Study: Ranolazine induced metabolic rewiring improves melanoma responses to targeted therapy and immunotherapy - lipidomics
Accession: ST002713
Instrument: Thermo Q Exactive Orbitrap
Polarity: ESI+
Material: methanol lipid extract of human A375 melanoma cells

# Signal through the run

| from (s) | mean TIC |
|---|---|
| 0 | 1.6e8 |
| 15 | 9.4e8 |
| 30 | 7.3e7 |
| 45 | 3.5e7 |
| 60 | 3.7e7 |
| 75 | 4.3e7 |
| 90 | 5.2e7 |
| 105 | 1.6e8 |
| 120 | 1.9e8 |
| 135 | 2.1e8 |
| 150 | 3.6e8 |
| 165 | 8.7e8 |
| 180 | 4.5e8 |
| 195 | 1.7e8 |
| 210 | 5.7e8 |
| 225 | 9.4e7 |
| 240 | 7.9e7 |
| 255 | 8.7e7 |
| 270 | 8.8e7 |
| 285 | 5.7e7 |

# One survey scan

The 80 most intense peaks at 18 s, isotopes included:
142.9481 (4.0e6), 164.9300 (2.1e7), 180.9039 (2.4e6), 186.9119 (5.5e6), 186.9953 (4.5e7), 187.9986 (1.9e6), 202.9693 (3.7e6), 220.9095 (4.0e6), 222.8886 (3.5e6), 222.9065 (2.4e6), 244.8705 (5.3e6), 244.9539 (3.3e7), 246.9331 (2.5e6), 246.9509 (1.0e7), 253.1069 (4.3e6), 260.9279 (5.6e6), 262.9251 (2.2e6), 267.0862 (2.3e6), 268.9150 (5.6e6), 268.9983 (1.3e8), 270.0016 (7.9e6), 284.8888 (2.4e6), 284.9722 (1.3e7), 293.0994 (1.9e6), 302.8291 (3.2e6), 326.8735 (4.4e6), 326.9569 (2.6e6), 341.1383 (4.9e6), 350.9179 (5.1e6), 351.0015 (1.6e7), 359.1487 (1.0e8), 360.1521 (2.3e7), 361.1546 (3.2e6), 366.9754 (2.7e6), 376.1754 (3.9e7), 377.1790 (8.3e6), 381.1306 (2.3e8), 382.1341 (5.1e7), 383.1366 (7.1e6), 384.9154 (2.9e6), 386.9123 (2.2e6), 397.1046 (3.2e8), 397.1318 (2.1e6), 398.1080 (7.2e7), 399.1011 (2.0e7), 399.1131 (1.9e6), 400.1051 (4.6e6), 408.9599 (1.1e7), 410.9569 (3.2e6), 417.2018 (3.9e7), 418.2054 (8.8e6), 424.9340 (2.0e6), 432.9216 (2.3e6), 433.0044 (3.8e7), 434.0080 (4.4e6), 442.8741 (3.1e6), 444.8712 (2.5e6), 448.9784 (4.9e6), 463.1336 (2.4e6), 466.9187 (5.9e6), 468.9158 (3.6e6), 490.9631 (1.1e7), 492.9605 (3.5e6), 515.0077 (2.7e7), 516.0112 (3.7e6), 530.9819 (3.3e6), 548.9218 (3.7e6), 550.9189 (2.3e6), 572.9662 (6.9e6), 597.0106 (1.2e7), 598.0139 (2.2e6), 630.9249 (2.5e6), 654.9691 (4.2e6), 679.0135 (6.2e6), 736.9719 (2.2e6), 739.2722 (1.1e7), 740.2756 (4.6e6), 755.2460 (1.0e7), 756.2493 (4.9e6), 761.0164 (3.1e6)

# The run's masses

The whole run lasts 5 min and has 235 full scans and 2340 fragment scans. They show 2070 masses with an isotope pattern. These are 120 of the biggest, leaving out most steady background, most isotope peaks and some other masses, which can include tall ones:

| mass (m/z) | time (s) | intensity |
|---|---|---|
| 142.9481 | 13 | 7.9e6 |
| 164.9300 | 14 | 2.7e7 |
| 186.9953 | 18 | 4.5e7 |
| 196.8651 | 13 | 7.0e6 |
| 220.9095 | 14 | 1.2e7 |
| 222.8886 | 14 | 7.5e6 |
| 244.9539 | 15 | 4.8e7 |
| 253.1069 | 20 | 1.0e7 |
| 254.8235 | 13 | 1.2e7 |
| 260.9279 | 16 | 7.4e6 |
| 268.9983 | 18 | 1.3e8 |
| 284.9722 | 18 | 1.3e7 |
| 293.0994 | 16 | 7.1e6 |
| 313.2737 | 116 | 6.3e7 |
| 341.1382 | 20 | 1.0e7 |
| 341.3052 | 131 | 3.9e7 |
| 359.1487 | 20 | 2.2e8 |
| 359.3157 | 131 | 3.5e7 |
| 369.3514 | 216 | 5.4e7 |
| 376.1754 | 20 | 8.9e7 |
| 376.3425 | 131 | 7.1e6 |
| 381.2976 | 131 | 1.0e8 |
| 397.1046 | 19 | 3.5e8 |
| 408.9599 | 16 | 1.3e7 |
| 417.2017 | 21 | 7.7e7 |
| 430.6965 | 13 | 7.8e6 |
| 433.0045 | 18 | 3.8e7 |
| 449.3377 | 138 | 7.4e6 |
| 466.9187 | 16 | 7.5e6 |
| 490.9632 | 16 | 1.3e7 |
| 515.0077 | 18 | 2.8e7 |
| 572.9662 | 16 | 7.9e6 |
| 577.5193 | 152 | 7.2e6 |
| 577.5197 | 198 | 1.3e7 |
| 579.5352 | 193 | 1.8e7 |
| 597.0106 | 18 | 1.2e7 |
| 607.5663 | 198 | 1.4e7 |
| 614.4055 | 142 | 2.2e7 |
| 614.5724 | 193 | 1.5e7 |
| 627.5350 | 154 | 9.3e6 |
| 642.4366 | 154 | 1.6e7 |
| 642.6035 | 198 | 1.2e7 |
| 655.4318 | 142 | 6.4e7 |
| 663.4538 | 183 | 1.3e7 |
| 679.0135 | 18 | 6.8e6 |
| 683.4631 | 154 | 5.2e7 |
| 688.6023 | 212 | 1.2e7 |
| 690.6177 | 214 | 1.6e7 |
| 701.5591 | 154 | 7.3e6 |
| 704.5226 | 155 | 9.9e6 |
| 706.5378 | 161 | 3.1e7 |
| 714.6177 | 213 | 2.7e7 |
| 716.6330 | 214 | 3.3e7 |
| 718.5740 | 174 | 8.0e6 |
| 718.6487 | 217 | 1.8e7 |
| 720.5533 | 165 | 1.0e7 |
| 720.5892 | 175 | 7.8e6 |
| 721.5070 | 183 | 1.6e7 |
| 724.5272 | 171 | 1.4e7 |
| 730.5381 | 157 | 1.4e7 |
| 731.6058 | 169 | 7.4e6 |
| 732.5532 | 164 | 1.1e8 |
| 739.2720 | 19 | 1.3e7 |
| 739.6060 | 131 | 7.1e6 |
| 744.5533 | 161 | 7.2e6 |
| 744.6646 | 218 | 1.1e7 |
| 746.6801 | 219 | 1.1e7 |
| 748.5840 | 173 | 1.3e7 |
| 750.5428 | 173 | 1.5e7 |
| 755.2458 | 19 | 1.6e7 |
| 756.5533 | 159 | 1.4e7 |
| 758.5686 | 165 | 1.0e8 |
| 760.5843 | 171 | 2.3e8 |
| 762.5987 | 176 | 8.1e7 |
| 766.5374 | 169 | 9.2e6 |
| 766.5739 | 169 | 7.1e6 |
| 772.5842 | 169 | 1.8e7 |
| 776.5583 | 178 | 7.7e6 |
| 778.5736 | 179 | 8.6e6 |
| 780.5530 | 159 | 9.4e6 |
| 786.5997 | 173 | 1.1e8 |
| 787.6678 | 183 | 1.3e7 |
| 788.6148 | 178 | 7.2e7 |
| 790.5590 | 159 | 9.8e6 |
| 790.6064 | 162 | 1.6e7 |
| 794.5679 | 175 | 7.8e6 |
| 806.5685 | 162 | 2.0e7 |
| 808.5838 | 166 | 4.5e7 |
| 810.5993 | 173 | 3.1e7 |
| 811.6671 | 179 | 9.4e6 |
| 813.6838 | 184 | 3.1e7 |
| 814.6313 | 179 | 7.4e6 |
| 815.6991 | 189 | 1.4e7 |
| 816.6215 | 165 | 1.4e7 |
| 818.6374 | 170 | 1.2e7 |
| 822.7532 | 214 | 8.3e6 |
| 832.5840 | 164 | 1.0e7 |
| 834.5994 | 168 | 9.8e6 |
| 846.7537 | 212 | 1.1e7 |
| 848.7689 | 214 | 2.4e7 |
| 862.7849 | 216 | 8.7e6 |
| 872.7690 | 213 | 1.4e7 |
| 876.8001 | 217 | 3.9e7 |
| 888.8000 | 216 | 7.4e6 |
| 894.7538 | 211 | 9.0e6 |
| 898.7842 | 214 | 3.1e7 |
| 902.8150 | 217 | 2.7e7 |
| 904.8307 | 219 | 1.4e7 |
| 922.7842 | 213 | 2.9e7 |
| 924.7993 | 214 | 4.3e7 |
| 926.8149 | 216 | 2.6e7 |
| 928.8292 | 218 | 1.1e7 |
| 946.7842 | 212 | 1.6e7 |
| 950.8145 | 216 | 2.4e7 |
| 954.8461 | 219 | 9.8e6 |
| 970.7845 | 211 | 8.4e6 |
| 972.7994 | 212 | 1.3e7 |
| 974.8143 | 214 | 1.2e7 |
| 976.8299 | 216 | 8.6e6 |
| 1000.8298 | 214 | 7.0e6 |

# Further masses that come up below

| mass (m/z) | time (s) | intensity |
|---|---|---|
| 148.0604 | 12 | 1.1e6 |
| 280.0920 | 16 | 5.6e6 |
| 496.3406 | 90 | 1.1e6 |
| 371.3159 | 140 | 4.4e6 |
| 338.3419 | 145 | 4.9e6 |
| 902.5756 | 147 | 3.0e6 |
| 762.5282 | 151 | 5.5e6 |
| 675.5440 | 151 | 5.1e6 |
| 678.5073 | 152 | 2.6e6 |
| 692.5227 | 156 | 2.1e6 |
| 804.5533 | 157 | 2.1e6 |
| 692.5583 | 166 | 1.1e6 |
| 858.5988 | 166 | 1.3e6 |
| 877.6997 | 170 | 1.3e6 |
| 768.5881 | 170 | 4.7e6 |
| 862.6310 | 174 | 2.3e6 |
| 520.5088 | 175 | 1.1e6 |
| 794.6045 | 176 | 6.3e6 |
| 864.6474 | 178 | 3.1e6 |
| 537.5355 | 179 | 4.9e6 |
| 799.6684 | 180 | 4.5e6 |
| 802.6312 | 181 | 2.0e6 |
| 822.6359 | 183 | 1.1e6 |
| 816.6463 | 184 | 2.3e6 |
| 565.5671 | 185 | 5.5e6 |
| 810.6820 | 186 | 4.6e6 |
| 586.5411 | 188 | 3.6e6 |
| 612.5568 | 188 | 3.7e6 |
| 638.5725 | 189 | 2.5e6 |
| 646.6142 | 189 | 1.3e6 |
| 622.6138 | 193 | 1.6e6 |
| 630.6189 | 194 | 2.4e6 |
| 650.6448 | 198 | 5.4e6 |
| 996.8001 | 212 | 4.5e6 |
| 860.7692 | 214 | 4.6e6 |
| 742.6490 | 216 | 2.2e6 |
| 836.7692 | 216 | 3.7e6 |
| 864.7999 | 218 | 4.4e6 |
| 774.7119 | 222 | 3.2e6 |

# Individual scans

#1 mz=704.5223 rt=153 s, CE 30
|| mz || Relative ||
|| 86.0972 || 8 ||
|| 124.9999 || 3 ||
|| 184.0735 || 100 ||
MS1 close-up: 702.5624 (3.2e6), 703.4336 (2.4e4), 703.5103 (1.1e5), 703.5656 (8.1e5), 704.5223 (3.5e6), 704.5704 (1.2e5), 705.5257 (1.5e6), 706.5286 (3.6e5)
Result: phosphatidylcholine; PC 30:1; C38H74NO8P; [M+H]+.
Peak assignments:
  86.0972 C5H12N+
  184.0735 C5H15NO4P+

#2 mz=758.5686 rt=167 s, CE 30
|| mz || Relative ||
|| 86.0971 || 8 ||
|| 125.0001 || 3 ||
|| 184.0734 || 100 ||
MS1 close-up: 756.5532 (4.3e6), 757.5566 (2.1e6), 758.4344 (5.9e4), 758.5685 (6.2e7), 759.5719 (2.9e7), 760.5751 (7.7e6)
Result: Level 3: PC 34:2 | C42H80NO8P | [M+H]+.
Peak assignments:
  86.0971 C5H12N+
  184.0734 C5H15NO4P+

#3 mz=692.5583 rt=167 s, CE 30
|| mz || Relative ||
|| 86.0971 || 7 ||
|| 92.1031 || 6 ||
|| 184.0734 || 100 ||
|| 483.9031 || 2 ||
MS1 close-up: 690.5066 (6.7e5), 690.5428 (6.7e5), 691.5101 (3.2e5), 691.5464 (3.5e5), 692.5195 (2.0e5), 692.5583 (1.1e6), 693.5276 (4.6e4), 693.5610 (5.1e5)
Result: Lipid: PC O-30:0 (C38H78NO7P, [M+H]+).
Peak assignments:
  86.0971 C5H12N+
  184.0734 C5H15NO4P+

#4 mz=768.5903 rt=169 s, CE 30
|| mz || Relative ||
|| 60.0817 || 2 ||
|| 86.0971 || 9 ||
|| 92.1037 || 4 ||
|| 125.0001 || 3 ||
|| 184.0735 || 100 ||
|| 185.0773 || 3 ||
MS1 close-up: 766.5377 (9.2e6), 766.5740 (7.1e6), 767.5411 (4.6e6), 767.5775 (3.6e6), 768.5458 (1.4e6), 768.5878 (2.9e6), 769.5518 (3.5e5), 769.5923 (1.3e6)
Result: ether phosphatidylcholine; PC O-36:4; C44H82NO7P; [M+H]+. Sum composition; the individual chains are not resolved.
Peak assignments:
  86.0971 C5H12N+
  184.0735 C5H15NO4P+

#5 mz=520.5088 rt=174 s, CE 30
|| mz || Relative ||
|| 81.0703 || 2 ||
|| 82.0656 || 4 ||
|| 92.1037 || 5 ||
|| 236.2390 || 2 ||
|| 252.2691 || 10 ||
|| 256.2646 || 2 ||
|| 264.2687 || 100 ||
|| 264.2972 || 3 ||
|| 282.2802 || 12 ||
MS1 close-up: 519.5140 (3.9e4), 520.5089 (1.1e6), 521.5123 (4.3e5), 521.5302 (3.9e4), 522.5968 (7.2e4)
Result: ceramide; Cer 18:1;O2/16:0; C34H67NO3; [M+H-H2O]+.
Peak assignments:
  252.2691 C17H34N+
  264.2687 C18H34N+
  282.2802 C18H36NO+

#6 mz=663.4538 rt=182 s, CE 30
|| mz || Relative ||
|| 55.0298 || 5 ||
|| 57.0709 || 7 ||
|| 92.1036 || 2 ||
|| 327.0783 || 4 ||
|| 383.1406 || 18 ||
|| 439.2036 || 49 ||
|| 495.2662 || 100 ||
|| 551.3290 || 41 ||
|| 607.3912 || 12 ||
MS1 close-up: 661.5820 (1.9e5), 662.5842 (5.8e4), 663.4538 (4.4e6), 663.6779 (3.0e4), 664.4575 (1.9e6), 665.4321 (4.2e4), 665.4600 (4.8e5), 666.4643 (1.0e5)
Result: Neutral formula C42H63O4P ([M+H]+); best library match Tris(2,4-di-tert-butylphenyl)phosphate, SMILES CC(C)(C)c1ccc(OP(=O)(Oc2ccc(C(C)(C)C)cc2C(C)(C)C)Oc2ccc(C(C)(C)C)cc2C(C)(C)C)c(C(C)(C)C)c1. Belongs to Organic acids and derivatives / Organic phosphoric acids and derivatives.
Peak assignments:
  439.2036 C26H32O4P+
  495.2662 C30H40O4P+
  551.3290 C34H48O4P+

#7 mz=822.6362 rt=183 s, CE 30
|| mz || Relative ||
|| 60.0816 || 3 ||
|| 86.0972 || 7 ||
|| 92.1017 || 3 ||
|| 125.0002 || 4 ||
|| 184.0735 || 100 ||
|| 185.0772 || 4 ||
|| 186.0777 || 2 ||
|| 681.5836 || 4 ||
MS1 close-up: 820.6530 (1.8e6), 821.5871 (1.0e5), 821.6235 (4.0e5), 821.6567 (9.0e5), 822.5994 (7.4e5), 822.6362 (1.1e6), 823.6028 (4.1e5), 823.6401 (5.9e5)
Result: Level 3: PC O-40:5 | C48H88NO7P | [M+H]+.
Peak assignments:
  86.0972 C5H12N+
  184.0735 C5H15NO4P+

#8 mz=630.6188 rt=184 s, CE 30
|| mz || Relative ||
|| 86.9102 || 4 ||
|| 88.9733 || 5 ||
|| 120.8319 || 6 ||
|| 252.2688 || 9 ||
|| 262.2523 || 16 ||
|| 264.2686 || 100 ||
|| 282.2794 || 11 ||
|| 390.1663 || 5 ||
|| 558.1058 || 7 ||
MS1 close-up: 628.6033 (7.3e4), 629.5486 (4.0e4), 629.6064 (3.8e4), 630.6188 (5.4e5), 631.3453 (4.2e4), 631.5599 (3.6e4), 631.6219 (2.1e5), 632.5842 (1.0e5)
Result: The fragments point to ceramide: Cer 18:1;O2/24:1, C42H81NO3, [M+H-H2O]+.
Peak assignments:
  252.2688 C17H34N+
  282.2794 C18H36NO+

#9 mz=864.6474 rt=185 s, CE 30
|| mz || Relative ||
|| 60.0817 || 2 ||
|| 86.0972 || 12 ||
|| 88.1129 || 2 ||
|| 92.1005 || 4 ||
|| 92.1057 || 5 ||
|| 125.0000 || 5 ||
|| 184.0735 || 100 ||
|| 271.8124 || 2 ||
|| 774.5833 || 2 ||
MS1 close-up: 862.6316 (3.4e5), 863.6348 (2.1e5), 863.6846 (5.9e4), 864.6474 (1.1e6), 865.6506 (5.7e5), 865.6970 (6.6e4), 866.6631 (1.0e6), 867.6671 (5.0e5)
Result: phosphatidylcholine; PC 42:5; C50H90NO8P; [M+H]+.
Peak assignments:
  86.0972 C5H12N+
  125.0000 C2H6O4P+
  184.0735 C5H15NO4P+

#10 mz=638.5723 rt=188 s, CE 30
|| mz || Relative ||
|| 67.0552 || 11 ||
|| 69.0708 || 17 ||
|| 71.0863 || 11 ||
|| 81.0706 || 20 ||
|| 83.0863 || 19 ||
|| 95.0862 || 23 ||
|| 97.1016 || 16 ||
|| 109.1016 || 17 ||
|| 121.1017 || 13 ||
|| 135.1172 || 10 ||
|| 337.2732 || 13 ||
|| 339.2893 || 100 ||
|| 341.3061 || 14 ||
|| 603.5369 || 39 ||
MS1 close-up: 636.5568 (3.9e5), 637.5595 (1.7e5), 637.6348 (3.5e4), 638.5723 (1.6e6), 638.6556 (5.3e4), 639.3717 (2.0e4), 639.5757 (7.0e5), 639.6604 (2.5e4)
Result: Level 3: DG 18:1_18:1 | C39H72O5 | [M+NH4]+.
Peak assignments:
  67.0552 C5H7+
  69.0708 C5H9+
  71.0863 C5H11+
  81.0706 C6H9+
  83.0863 C6H11+
  95.0862 C7H11+
  97.1016 C7H13+
  109.1016 C8H13+
  121.1017 C9H13+
  135.1172 C10H15+
  341.3061 C21H41O3+
  603.5369 C39H71O4+

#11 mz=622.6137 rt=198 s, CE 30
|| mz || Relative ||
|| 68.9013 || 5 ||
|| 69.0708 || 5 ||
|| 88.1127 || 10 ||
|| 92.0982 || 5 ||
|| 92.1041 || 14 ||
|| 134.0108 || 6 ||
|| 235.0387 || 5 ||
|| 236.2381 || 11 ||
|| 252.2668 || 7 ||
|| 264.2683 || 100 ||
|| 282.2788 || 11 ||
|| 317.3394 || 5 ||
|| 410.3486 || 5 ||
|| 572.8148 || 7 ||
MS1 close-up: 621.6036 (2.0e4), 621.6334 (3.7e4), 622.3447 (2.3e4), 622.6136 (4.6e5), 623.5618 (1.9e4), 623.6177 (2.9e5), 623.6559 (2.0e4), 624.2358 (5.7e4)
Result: Cer 18:1;O2/22:0, C40H79NO3, [M+H]+; ceramide by its class-specific fragments.
Peak assignments:
  69.0708 C5H9+
  88.1127 C5H14N+
  236.2381 C16H30N+

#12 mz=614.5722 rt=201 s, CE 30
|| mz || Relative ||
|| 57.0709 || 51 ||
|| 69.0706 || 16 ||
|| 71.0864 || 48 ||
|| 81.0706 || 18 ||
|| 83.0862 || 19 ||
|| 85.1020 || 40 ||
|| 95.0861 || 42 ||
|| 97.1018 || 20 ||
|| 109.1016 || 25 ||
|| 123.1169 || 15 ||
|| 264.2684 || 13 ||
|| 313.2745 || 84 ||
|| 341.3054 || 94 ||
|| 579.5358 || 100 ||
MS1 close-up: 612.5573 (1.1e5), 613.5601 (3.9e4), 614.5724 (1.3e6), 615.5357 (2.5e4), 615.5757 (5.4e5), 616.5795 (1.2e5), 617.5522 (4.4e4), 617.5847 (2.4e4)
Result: Lipid: DG 16:0_18:0 (C37H72O5, [M+NH4]+).
Peak assignments:
  57.0709 C4H9+
  69.0706 C5H9+
  71.0864 C5H11+
  81.0706 C6H9+
  83.0862 C6H11+
  85.1020 C6H13+
  95.0861 C7H11+
  97.1018 C7H13+
  109.1016 C8H13+
  123.1169 C9H15+
  313.2745 C19H37O3+
  341.3054 C21H41O3+
  579.5358 C37H71O4+

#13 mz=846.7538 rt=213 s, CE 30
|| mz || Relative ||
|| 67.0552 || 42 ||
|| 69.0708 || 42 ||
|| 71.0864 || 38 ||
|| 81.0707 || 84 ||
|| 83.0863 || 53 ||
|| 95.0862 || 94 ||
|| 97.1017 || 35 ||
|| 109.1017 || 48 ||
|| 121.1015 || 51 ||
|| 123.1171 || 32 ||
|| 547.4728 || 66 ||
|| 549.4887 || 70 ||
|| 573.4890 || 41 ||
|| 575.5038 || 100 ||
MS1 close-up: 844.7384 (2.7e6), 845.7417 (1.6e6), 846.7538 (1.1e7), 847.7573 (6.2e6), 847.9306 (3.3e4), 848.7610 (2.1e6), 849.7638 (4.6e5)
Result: Level 3: TG 50:3 | C53H96O6 | [M+NH4]+.
Peak assignments:
  67.0552 C5H7+
  69.0708 C5H9+
  71.0864 C5H11+
  81.0707 C6H9+
  83.0863 C6H11+
  95.0862 C7H11+
  97.1017 C7H13+
  109.1017 C8H13+
  121.1015 C9H13+
  123.1171 C9H15+
  547.4728 C35H63O4+
  549.4887 C35H65O4+
  573.4890 C37H65O4+
  575.5038 C37H67O4+

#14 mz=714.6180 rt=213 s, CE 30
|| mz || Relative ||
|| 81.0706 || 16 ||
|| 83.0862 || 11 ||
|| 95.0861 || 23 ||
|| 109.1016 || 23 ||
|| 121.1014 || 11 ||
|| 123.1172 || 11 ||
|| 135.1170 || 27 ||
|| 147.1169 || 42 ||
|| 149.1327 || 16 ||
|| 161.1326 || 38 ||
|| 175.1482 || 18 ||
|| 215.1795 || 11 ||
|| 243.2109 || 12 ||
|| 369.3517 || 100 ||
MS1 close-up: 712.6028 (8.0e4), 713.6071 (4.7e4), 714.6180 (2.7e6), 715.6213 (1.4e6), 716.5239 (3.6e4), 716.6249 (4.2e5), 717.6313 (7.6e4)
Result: [M+NH4]+ of CE 22:6, C49H76O2 (rule-based lipid annotation).
Peak assignments:
  81.0706 C6H9+
  83.0862 C6H11+
  95.0861 C7H11+
  109.1016 C8H13+
  121.1014 C9H13+
  123.1172 C9H15+
  135.1170 C10H15+
  147.1169 C11H15+
  149.1327 C11H17+
  161.1326 C12H17+
  175.1482 C13H19+
  215.1795 C16H23+
  243.2109 C18H27+
  369.3517 C27H45+

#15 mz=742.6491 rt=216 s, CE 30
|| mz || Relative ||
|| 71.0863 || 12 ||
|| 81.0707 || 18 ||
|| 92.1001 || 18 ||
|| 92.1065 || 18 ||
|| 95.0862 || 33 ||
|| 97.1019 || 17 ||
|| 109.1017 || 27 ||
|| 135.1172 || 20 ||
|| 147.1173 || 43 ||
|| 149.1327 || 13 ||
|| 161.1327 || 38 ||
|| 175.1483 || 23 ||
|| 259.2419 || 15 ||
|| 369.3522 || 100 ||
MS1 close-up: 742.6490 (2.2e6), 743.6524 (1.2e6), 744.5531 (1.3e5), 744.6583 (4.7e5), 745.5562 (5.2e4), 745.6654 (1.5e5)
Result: Level 3: CE 24:6 | C51H80O2 | [M+NH4]+.
Peak assignments:
  71.0863 C5H11+
  81.0707 C6H9+
  95.0862 C7H11+
  97.1019 C7H13+
  109.1017 C8H13+
  135.1172 C10H15+
  147.1173 C11H15+
  149.1327 C11H17+
  161.1327 C12H17+
  175.1483 C13H19+
  369.3522 C27H45+

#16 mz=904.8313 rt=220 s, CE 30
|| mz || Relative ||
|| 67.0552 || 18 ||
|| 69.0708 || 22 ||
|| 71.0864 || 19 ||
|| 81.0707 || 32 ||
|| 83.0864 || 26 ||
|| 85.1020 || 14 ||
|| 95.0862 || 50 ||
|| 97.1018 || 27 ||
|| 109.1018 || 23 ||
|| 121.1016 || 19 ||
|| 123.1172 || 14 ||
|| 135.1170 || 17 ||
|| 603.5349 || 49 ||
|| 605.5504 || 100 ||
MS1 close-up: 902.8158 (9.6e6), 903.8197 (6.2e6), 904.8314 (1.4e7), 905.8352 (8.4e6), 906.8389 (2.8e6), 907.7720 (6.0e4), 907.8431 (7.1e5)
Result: [M+NH4]+ of TG 54:2, C57H106O6 (rule-based lipid annotation).
Peak assignments:
  67.0552 C5H7+
  69.0708 C5H9+
  71.0864 C5H11+
  81.0707 C6H9+
  83.0864 C6H11+
  85.1020 C6H13+
  95.0862 C7H11+
  97.1018 C7H13+
  109.1018 C8H13+
  121.1016 C9H13+
  123.1172 C9H15+
  135.1170 C10H15+

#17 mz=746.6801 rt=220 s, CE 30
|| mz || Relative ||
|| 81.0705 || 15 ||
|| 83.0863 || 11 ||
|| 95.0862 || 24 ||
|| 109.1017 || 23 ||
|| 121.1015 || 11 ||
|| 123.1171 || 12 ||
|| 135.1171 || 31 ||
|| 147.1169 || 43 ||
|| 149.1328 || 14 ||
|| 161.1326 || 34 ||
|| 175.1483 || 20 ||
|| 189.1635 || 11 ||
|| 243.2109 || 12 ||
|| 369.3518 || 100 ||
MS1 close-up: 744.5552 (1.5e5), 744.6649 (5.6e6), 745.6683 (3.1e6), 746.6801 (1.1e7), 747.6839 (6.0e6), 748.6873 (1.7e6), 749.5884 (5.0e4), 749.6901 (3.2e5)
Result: cholesteryl ester; CE 24:4; C51H84O2; [M+NH4]+.
Peak assignments:
  81.0705 C6H9+
  83.0863 C6H11+
  95.0862 C7H11+
  109.1017 C8H13+
  121.1015 C9H13+
  123.1171 C9H15+
  135.1171 C10H15+
  147.1169 C11H15+
  149.1328 C11H17+
  161.1326 C12H17+
  175.1483 C13H19+
  243.2109 C18H27+
  369.3518 C27H45+

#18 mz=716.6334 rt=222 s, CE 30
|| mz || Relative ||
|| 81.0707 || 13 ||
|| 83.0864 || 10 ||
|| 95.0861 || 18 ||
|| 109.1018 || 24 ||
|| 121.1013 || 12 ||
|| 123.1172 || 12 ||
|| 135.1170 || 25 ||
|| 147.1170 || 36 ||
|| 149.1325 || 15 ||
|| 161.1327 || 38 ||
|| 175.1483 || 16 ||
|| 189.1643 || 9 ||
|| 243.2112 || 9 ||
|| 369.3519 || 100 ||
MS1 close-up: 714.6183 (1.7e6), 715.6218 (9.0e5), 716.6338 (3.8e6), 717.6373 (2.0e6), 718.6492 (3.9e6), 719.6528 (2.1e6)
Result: Fragments are those of a cholesteryl ester. Mass fits CE 22:5, C49H78O2, as [M+NH4]+.
Peak assignments:
  81.0707 C6H9+
  83.0864 C6H11+
  95.0861 C7H11+
  109.1018 C8H13+
  121.1013 C9H13+
  123.1172 C9H15+
  135.1170 C10H15+
  147.1170 C11H15+
  149.1325 C11H17+
  161.1327 C12H17+
  175.1483 C13H19+
  189.1643 C14H21+
  243.2112 C18H27+
  369.3519 C27H45+

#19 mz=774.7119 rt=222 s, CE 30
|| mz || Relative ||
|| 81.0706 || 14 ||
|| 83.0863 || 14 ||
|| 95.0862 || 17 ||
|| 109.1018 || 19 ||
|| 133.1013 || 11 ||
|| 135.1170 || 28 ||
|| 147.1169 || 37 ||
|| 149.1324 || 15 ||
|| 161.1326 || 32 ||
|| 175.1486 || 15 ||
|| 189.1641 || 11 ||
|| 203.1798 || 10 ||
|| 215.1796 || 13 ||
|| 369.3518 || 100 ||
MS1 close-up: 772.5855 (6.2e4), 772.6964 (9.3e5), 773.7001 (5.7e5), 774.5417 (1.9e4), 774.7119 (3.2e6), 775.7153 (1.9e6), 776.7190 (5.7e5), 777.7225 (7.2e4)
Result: Tentatively the lipid CE 26:4 (C53H88O2, [M+NH4]+). (p = 0.52).
Peak assignments:
  81.0706 C6H9+
  83.0863 C6H11+
  95.0862 C7H11+
  109.1018 C8H13+
  133.1013 C10H13+
  135.1170 C10H15+
  147.1169 C11H15+
  149.1324 C11H17+
  161.1326 C12H17+
  175.1486 C13H19+
  189.1641 C14H21+
  203.1798 C15H23+
  215.1796 C16H23+
  369.3518 C27H45+

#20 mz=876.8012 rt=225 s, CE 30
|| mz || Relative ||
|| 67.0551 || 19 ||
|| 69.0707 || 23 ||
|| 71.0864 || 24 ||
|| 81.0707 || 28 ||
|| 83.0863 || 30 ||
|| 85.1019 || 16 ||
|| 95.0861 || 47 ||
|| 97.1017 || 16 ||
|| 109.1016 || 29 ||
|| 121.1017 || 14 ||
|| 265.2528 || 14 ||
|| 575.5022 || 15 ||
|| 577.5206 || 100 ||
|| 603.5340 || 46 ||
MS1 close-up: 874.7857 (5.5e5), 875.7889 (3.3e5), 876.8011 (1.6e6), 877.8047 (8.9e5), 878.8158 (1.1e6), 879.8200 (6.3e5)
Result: triacylglycerol; TG 52:2; C55H102O6; [M+NH4]+.
Peak assignments:
  67.0551 C5H7+
  69.0707 C5H9+
  71.0864 C5H11+
  81.0707 C6H9+
  83.0863 C6H11+
  85.1019 C6H13+
  95.0861 C7H11+
  97.1017 C7H13+
  109.1016 C8H13+
  121.1017 C9H13+
  265.2528 C18H33O+
  577.5206 C37H69O4+

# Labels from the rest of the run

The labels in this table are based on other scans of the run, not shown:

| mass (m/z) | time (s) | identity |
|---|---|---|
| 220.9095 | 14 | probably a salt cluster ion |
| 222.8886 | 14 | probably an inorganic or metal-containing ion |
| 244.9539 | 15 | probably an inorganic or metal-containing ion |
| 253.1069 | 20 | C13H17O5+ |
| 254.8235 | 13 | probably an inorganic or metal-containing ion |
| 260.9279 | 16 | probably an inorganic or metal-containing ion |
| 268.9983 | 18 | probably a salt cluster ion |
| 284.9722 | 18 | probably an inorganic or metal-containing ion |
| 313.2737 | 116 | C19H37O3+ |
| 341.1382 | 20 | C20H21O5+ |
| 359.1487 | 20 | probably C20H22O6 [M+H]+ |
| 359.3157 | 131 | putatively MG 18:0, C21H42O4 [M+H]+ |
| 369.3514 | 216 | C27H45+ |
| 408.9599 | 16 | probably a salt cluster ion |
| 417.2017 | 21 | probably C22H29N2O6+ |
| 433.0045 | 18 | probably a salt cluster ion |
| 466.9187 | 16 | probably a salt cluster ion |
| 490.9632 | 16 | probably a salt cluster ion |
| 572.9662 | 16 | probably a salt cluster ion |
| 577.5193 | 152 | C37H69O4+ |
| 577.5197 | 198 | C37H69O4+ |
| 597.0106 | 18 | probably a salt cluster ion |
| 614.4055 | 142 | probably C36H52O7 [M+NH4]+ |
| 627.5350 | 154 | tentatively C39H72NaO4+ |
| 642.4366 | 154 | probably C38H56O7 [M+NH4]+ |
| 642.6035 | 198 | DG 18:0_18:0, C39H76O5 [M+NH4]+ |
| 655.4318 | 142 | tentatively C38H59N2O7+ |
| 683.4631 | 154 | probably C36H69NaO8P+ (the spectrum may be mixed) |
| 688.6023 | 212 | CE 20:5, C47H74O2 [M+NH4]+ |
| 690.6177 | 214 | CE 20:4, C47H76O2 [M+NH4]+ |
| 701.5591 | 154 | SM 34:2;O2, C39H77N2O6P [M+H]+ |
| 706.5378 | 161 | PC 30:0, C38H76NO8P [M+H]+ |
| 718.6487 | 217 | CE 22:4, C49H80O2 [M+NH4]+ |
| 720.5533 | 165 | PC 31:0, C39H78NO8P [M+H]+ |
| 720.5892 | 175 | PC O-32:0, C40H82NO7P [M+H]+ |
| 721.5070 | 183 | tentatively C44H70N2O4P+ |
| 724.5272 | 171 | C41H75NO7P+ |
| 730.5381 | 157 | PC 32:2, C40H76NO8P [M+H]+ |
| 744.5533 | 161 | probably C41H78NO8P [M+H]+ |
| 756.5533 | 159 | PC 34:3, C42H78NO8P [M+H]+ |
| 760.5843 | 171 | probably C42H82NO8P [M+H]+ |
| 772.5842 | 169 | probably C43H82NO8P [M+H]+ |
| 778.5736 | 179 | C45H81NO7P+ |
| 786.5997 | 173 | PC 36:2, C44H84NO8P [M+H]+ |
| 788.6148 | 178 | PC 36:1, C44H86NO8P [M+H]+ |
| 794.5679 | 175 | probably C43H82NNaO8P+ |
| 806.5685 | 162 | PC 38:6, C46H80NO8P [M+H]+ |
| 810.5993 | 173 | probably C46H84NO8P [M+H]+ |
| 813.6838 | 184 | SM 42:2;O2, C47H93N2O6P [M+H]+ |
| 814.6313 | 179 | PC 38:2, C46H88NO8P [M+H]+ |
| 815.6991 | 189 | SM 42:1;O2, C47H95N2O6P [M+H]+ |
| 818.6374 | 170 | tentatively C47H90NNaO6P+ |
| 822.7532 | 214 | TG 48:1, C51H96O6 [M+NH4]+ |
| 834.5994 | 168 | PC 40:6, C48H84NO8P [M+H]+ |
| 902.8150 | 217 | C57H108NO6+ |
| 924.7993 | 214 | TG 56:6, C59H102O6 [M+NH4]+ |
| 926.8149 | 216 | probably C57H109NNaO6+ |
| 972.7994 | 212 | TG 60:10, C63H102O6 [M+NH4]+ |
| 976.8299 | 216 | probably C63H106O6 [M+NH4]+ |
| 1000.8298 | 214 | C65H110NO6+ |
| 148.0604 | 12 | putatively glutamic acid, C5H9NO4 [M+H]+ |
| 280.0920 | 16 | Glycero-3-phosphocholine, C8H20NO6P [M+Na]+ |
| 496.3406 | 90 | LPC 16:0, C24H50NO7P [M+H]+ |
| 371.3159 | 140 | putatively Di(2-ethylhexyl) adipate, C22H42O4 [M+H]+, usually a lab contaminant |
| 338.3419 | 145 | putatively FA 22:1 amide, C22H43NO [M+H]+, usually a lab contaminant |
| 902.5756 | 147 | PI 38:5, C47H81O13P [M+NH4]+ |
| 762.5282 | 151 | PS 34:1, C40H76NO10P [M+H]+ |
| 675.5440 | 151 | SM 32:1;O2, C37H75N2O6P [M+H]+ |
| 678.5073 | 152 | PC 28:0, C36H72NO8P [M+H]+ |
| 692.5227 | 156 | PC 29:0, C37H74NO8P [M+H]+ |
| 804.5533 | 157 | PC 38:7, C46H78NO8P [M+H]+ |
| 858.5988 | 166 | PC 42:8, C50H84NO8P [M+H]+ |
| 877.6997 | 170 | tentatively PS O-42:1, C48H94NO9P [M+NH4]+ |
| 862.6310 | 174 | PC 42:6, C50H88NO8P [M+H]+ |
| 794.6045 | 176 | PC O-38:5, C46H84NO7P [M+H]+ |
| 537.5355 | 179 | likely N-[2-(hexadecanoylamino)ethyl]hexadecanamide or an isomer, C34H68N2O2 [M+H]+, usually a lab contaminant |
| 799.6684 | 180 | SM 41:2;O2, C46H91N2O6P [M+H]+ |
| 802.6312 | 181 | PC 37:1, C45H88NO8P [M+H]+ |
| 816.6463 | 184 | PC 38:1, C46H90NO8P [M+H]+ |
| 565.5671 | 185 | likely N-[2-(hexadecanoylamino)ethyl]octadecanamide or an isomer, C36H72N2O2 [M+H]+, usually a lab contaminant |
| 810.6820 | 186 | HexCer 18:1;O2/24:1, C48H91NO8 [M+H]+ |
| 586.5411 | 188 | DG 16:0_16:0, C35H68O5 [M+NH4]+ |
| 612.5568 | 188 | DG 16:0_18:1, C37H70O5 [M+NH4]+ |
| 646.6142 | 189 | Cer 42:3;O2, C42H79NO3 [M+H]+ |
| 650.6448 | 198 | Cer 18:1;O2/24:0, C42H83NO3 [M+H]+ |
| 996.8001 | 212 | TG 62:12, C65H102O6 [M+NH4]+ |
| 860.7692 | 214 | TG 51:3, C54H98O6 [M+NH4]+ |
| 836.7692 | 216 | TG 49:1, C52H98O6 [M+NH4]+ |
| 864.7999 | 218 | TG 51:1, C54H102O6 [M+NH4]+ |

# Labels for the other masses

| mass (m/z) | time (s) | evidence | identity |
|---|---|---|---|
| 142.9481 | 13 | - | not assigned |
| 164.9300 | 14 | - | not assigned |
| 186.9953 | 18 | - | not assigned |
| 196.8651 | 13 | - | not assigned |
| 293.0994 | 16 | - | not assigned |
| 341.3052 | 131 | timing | probably [M+H-H2O]+ of the molecule that gives 359.3157 (putatively MG 18:0) |
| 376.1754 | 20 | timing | probably [M+NH4]+ of the molecule that gives 359.1487 (C20H22O6) |
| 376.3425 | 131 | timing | probably [M+NH4]+ of the molecule that gives 359.3157 (putatively MG 18:0) |
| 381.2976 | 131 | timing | probably [M+Na]+ of the molecule that gives 359.3157 (putatively MG 18:0) |
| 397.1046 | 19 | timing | probably [M+K]+ of the molecule that gives 359.1487 (C20H22O6) |
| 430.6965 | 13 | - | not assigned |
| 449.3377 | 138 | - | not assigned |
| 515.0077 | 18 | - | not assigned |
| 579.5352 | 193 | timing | probably [M+H-H2O]+ of the molecule that gives 614.5724 (DG 16:0_18:0) |
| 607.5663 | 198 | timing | probably [M+H-H2O]+ of the molecule that gives 642.6035 (DG 18:0_18:0) |
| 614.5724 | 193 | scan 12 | DG 16:0_18:0, C37H72O5 [M+NH4]+ |
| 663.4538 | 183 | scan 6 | putatively Tris(2,4-di-tert-butylphenyl)phosphate, C42H63O4P [M+H]+, usually a lab contaminant |
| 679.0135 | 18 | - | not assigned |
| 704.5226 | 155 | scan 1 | PC 30:1, C38H74NO8P [M+H]+ |
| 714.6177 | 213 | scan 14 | CE 22:6, C49H76O2 [M+NH4]+ |
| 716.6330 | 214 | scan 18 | CE 22:5, C49H78O2 [M+NH4]+ |
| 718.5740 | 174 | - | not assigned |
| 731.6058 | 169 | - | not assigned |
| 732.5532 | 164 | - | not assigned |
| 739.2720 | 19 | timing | probably [2M+Na]+ of the molecule that gives 359.1487 (C20H22O6) |
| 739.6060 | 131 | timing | probably [2M+Na]+ of the molecule that gives 359.3157 (putatively MG 18:0) |
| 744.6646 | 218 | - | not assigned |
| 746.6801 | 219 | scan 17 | CE 24:4, C51H84O2 [M+NH4]+ |
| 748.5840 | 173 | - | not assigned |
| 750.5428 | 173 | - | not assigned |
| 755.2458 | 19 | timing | probably [2M+K]+ of the molecule that gives 359.1487 (C20H22O6) |
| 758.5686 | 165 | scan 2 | PC 34:2, C42H80NO8P [M+H]+ |
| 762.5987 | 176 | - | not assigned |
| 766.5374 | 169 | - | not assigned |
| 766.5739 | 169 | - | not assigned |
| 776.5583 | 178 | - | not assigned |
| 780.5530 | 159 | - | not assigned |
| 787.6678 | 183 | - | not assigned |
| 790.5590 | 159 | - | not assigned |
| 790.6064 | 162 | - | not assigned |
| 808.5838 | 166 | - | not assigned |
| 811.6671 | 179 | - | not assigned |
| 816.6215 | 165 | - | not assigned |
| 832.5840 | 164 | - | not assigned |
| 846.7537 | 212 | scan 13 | TG 50:3, C53H96O6 [M+NH4]+ |
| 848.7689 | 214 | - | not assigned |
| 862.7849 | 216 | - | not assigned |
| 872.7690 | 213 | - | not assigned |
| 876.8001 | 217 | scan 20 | TG 52:2, C55H102O6 [M+NH4]+ |
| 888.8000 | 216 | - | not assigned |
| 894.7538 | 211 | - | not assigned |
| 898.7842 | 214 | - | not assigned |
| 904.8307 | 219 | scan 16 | TG 54:2, C57H106O6 [M+NH4]+ |
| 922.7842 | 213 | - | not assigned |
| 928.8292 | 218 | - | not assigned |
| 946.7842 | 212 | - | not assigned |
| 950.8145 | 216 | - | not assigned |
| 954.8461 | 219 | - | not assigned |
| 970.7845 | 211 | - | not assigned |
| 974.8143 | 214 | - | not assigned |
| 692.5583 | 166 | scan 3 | PC O-30:0, C38H78NO7P [M+H]+ |
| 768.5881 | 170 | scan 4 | PC O-36:4, C44H82NO7P [M+H]+ |
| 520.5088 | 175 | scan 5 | Cer 18:1;O2/16:0, C34H67NO3 [M+H-H2O]+ |
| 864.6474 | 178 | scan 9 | PC 42:5, C50H90NO8P [M+H]+ |
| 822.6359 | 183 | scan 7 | PC O-40:5, C48H88NO7P [M+H]+ |
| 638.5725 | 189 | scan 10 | DG 18:1_18:1, C39H72O5 [M+NH4]+ |
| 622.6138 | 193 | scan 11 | Cer 18:1;O2/22:0, C40H79NO3 [M+H]+ |
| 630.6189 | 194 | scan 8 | Cer 18:1;O2/24:1, C42H81NO3 [M+H-H2O]+ |
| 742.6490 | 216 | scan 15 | CE 24:6, C51H80O2 [M+NH4]+ |
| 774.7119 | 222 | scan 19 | tentatively CE 26:4, C53H88O2 [M+NH4]+ |

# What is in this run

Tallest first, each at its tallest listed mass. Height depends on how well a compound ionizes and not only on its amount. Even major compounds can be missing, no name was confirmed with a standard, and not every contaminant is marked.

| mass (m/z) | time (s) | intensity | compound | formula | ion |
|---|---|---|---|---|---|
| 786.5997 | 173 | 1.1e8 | PC 36:2 | C44H84NO8P | [M+H]+ |
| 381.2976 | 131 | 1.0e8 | putatively MG 18:0 | C21H42O4 | probably [M+Na]+ |
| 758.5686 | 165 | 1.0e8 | PC 34:2 | C42H80NO8P | [M+H]+ |
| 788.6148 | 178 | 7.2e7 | PC 36:1 | C44H86NO8P | [M+H]+ |
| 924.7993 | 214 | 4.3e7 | TG 56:6 | C59H102O6 | [M+NH4]+ |
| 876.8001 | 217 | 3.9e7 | TG 52:2 | C55H102O6 | [M+NH4]+ |
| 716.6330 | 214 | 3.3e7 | CE 22:5 | C49H78O2 | [M+NH4]+ |
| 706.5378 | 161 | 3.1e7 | PC 30:0 | C38H76NO8P | [M+H]+ |
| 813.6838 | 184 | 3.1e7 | SM 42:2;O2 | C47H93N2O6P | [M+H]+ |
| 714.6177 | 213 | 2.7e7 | CE 22:6 | C49H76O2 | [M+NH4]+ |
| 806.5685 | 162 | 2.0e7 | PC 38:6 | C46H80NO8P | [M+H]+ |
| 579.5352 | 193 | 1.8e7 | DG 16:0_18:0 | C37H72O5 | probably [M+H-H2O]+ |
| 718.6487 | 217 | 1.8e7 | CE 22:4 | C49H80O2 | [M+NH4]+ |
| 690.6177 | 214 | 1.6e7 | CE 20:4 | C47H76O2 | [M+NH4]+ |
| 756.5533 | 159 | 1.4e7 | PC 34:3 | C42H78NO8P | [M+H]+ |
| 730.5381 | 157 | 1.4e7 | PC 32:2 | C40H76NO8P | [M+H]+ |
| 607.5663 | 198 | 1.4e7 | DG 18:0_18:0 | C39H76O5 | probably [M+H-H2O]+ |
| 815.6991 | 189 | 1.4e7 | SM 42:1;O2 | C47H95N2O6P | [M+H]+ |
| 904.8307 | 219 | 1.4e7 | TG 54:2 | C57H106O6 | [M+NH4]+ |
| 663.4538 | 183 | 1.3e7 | putatively Tris(2,4-di-tert-butylphenyl)phosphate, usually a lab contaminant | C42H63O4P | [M+H]+ |
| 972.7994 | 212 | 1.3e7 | TG 60:10 | C63H102O6 | [M+NH4]+ |
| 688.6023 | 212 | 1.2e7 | CE 20:5 | C47H74O2 | [M+NH4]+ |
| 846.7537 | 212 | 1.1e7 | TG 50:3 | C53H96O6 | [M+NH4]+ |
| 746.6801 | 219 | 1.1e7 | CE 24:4 | C51H84O2 | [M+NH4]+ |
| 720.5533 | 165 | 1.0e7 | PC 31:0 | C39H78NO8P | [M+H]+ |
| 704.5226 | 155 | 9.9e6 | PC 30:1 | C38H74NO8P | [M+H]+ |
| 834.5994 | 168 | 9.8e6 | PC 40:6 | C48H84NO8P | [M+H]+ |
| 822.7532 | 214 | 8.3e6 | TG 48:1 | C51H96O6 | [M+NH4]+ |
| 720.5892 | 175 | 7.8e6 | PC O-32:0 | C40H82NO7P | [M+H]+ |
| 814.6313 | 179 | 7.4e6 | PC 38:2 | C46H88NO8P | [M+H]+ |
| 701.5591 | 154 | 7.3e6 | SM 34:2;O2 | C39H77N2O6P | [M+H]+ |
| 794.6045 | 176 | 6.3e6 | PC O-38:5 | C46H84NO7P | [M+H]+ |
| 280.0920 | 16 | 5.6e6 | Glycero-3-phosphocholine | C8H20NO6P | [M+Na]+ |
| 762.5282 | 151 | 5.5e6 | PS 34:1 | C40H76NO10P | [M+H]+ |
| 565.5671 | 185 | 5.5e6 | likely N-[2-(hexadecanoylamino)ethyl]octadecanamide or an isomer, usually a lab contaminant | C36H72N2O2 | [M+H]+ |
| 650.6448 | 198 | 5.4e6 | Cer 18:1;O2/24:0 | C42H83NO3 | [M+H]+ |
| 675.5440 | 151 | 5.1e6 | SM 32:1;O2 | C37H75N2O6P | [M+H]+ |
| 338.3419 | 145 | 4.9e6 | putatively FA 22:1 amide, usually a lab contaminant | C22H43NO | [M+H]+ |
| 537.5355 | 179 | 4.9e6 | likely N-[2-(hexadecanoylamino)ethyl]hexadecanamide or an isomer, usually a lab contaminant | C34H68N2O2 | [M+H]+ |
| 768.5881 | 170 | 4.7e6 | PC O-36:4 | C44H82NO7P | [M+H]+ |
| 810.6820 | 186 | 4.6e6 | HexCer 18:1;O2/24:1 | C48H91NO8 | [M+H]+ |
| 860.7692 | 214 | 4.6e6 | TG 51:3 | C54H98O6 | [M+NH4]+ |
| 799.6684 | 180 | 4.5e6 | SM 41:2;O2 | C46H91N2O6P | [M+H]+ |
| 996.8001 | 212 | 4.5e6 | TG 62:12 | C65H102O6 | [M+NH4]+ |
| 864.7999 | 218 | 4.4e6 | TG 51:1 | C54H102O6 | [M+NH4]+ |
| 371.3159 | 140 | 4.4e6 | putatively Di(2-ethylhexyl) adipate, usually a lab contaminant | C22H42O4 | [M+H]+ |
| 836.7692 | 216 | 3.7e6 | TG 49:1 | C52H98O6 | [M+NH4]+ |
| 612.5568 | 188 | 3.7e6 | DG 16:0_18:1 | C37H70O5 | [M+NH4]+ |
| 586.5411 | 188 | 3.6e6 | DG 16:0_16:0 | C35H68O5 | [M+NH4]+ |
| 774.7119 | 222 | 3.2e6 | tentatively CE 26:4 | C53H88O2 | [M+NH4]+ |
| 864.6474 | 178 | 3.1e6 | PC 42:5 | C50H90NO8P | [M+H]+ |
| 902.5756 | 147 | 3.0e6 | PI 38:5 | C47H81O13P | [M+NH4]+ |
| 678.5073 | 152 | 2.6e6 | PC 28:0 | C36H72NO8P | [M+H]+ |
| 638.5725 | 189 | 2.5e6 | DG 18:1_18:1 | C39H72O5 | [M+NH4]+ |
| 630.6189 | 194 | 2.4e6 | Cer 18:1;O2/24:1 | C42H81NO3 | [M+H-H2O]+ |
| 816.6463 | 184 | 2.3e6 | PC 38:1 | C46H90NO8P | [M+H]+ |
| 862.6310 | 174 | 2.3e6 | PC 42:6 | C50H88NO8P | [M+H]+ |
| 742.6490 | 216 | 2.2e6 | CE 24:6 | C51H80O2 | [M+NH4]+ |
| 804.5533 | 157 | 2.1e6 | PC 38:7 | C46H78NO8P | [M+H]+ |
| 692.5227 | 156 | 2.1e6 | PC 29:0 | C37H74NO8P | [M+H]+ |
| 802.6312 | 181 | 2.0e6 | PC 37:1 | C45H88NO8P | [M+H]+ |
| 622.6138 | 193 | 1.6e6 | Cer 18:1;O2/22:0 | C40H79NO3 | [M+H]+ |
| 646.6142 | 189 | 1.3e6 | Cer 42:3;O2 | C42H79NO3 | [M+H]+ |
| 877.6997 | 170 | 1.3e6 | tentatively PS O-42:1 | C48H94NO9P | [M+NH4]+ |
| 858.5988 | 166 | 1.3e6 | PC 42:8 | C50H84NO8P | [M+H]+ |
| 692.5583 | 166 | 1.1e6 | PC O-30:0 | C38H78NO7P | [M+H]+ |
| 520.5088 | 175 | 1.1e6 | Cer 18:1;O2/16:0 | C34H67NO3 | [M+H-H2O]+ |
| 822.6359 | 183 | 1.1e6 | PC O-40:5 | C48H88NO7P | [M+H]+ |
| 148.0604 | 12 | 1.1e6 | putatively glutamic acid | C5H9NO4 | [M+H]+ |
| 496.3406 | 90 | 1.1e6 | LPC 16:0 | C24H50NO7P | [M+H]+ |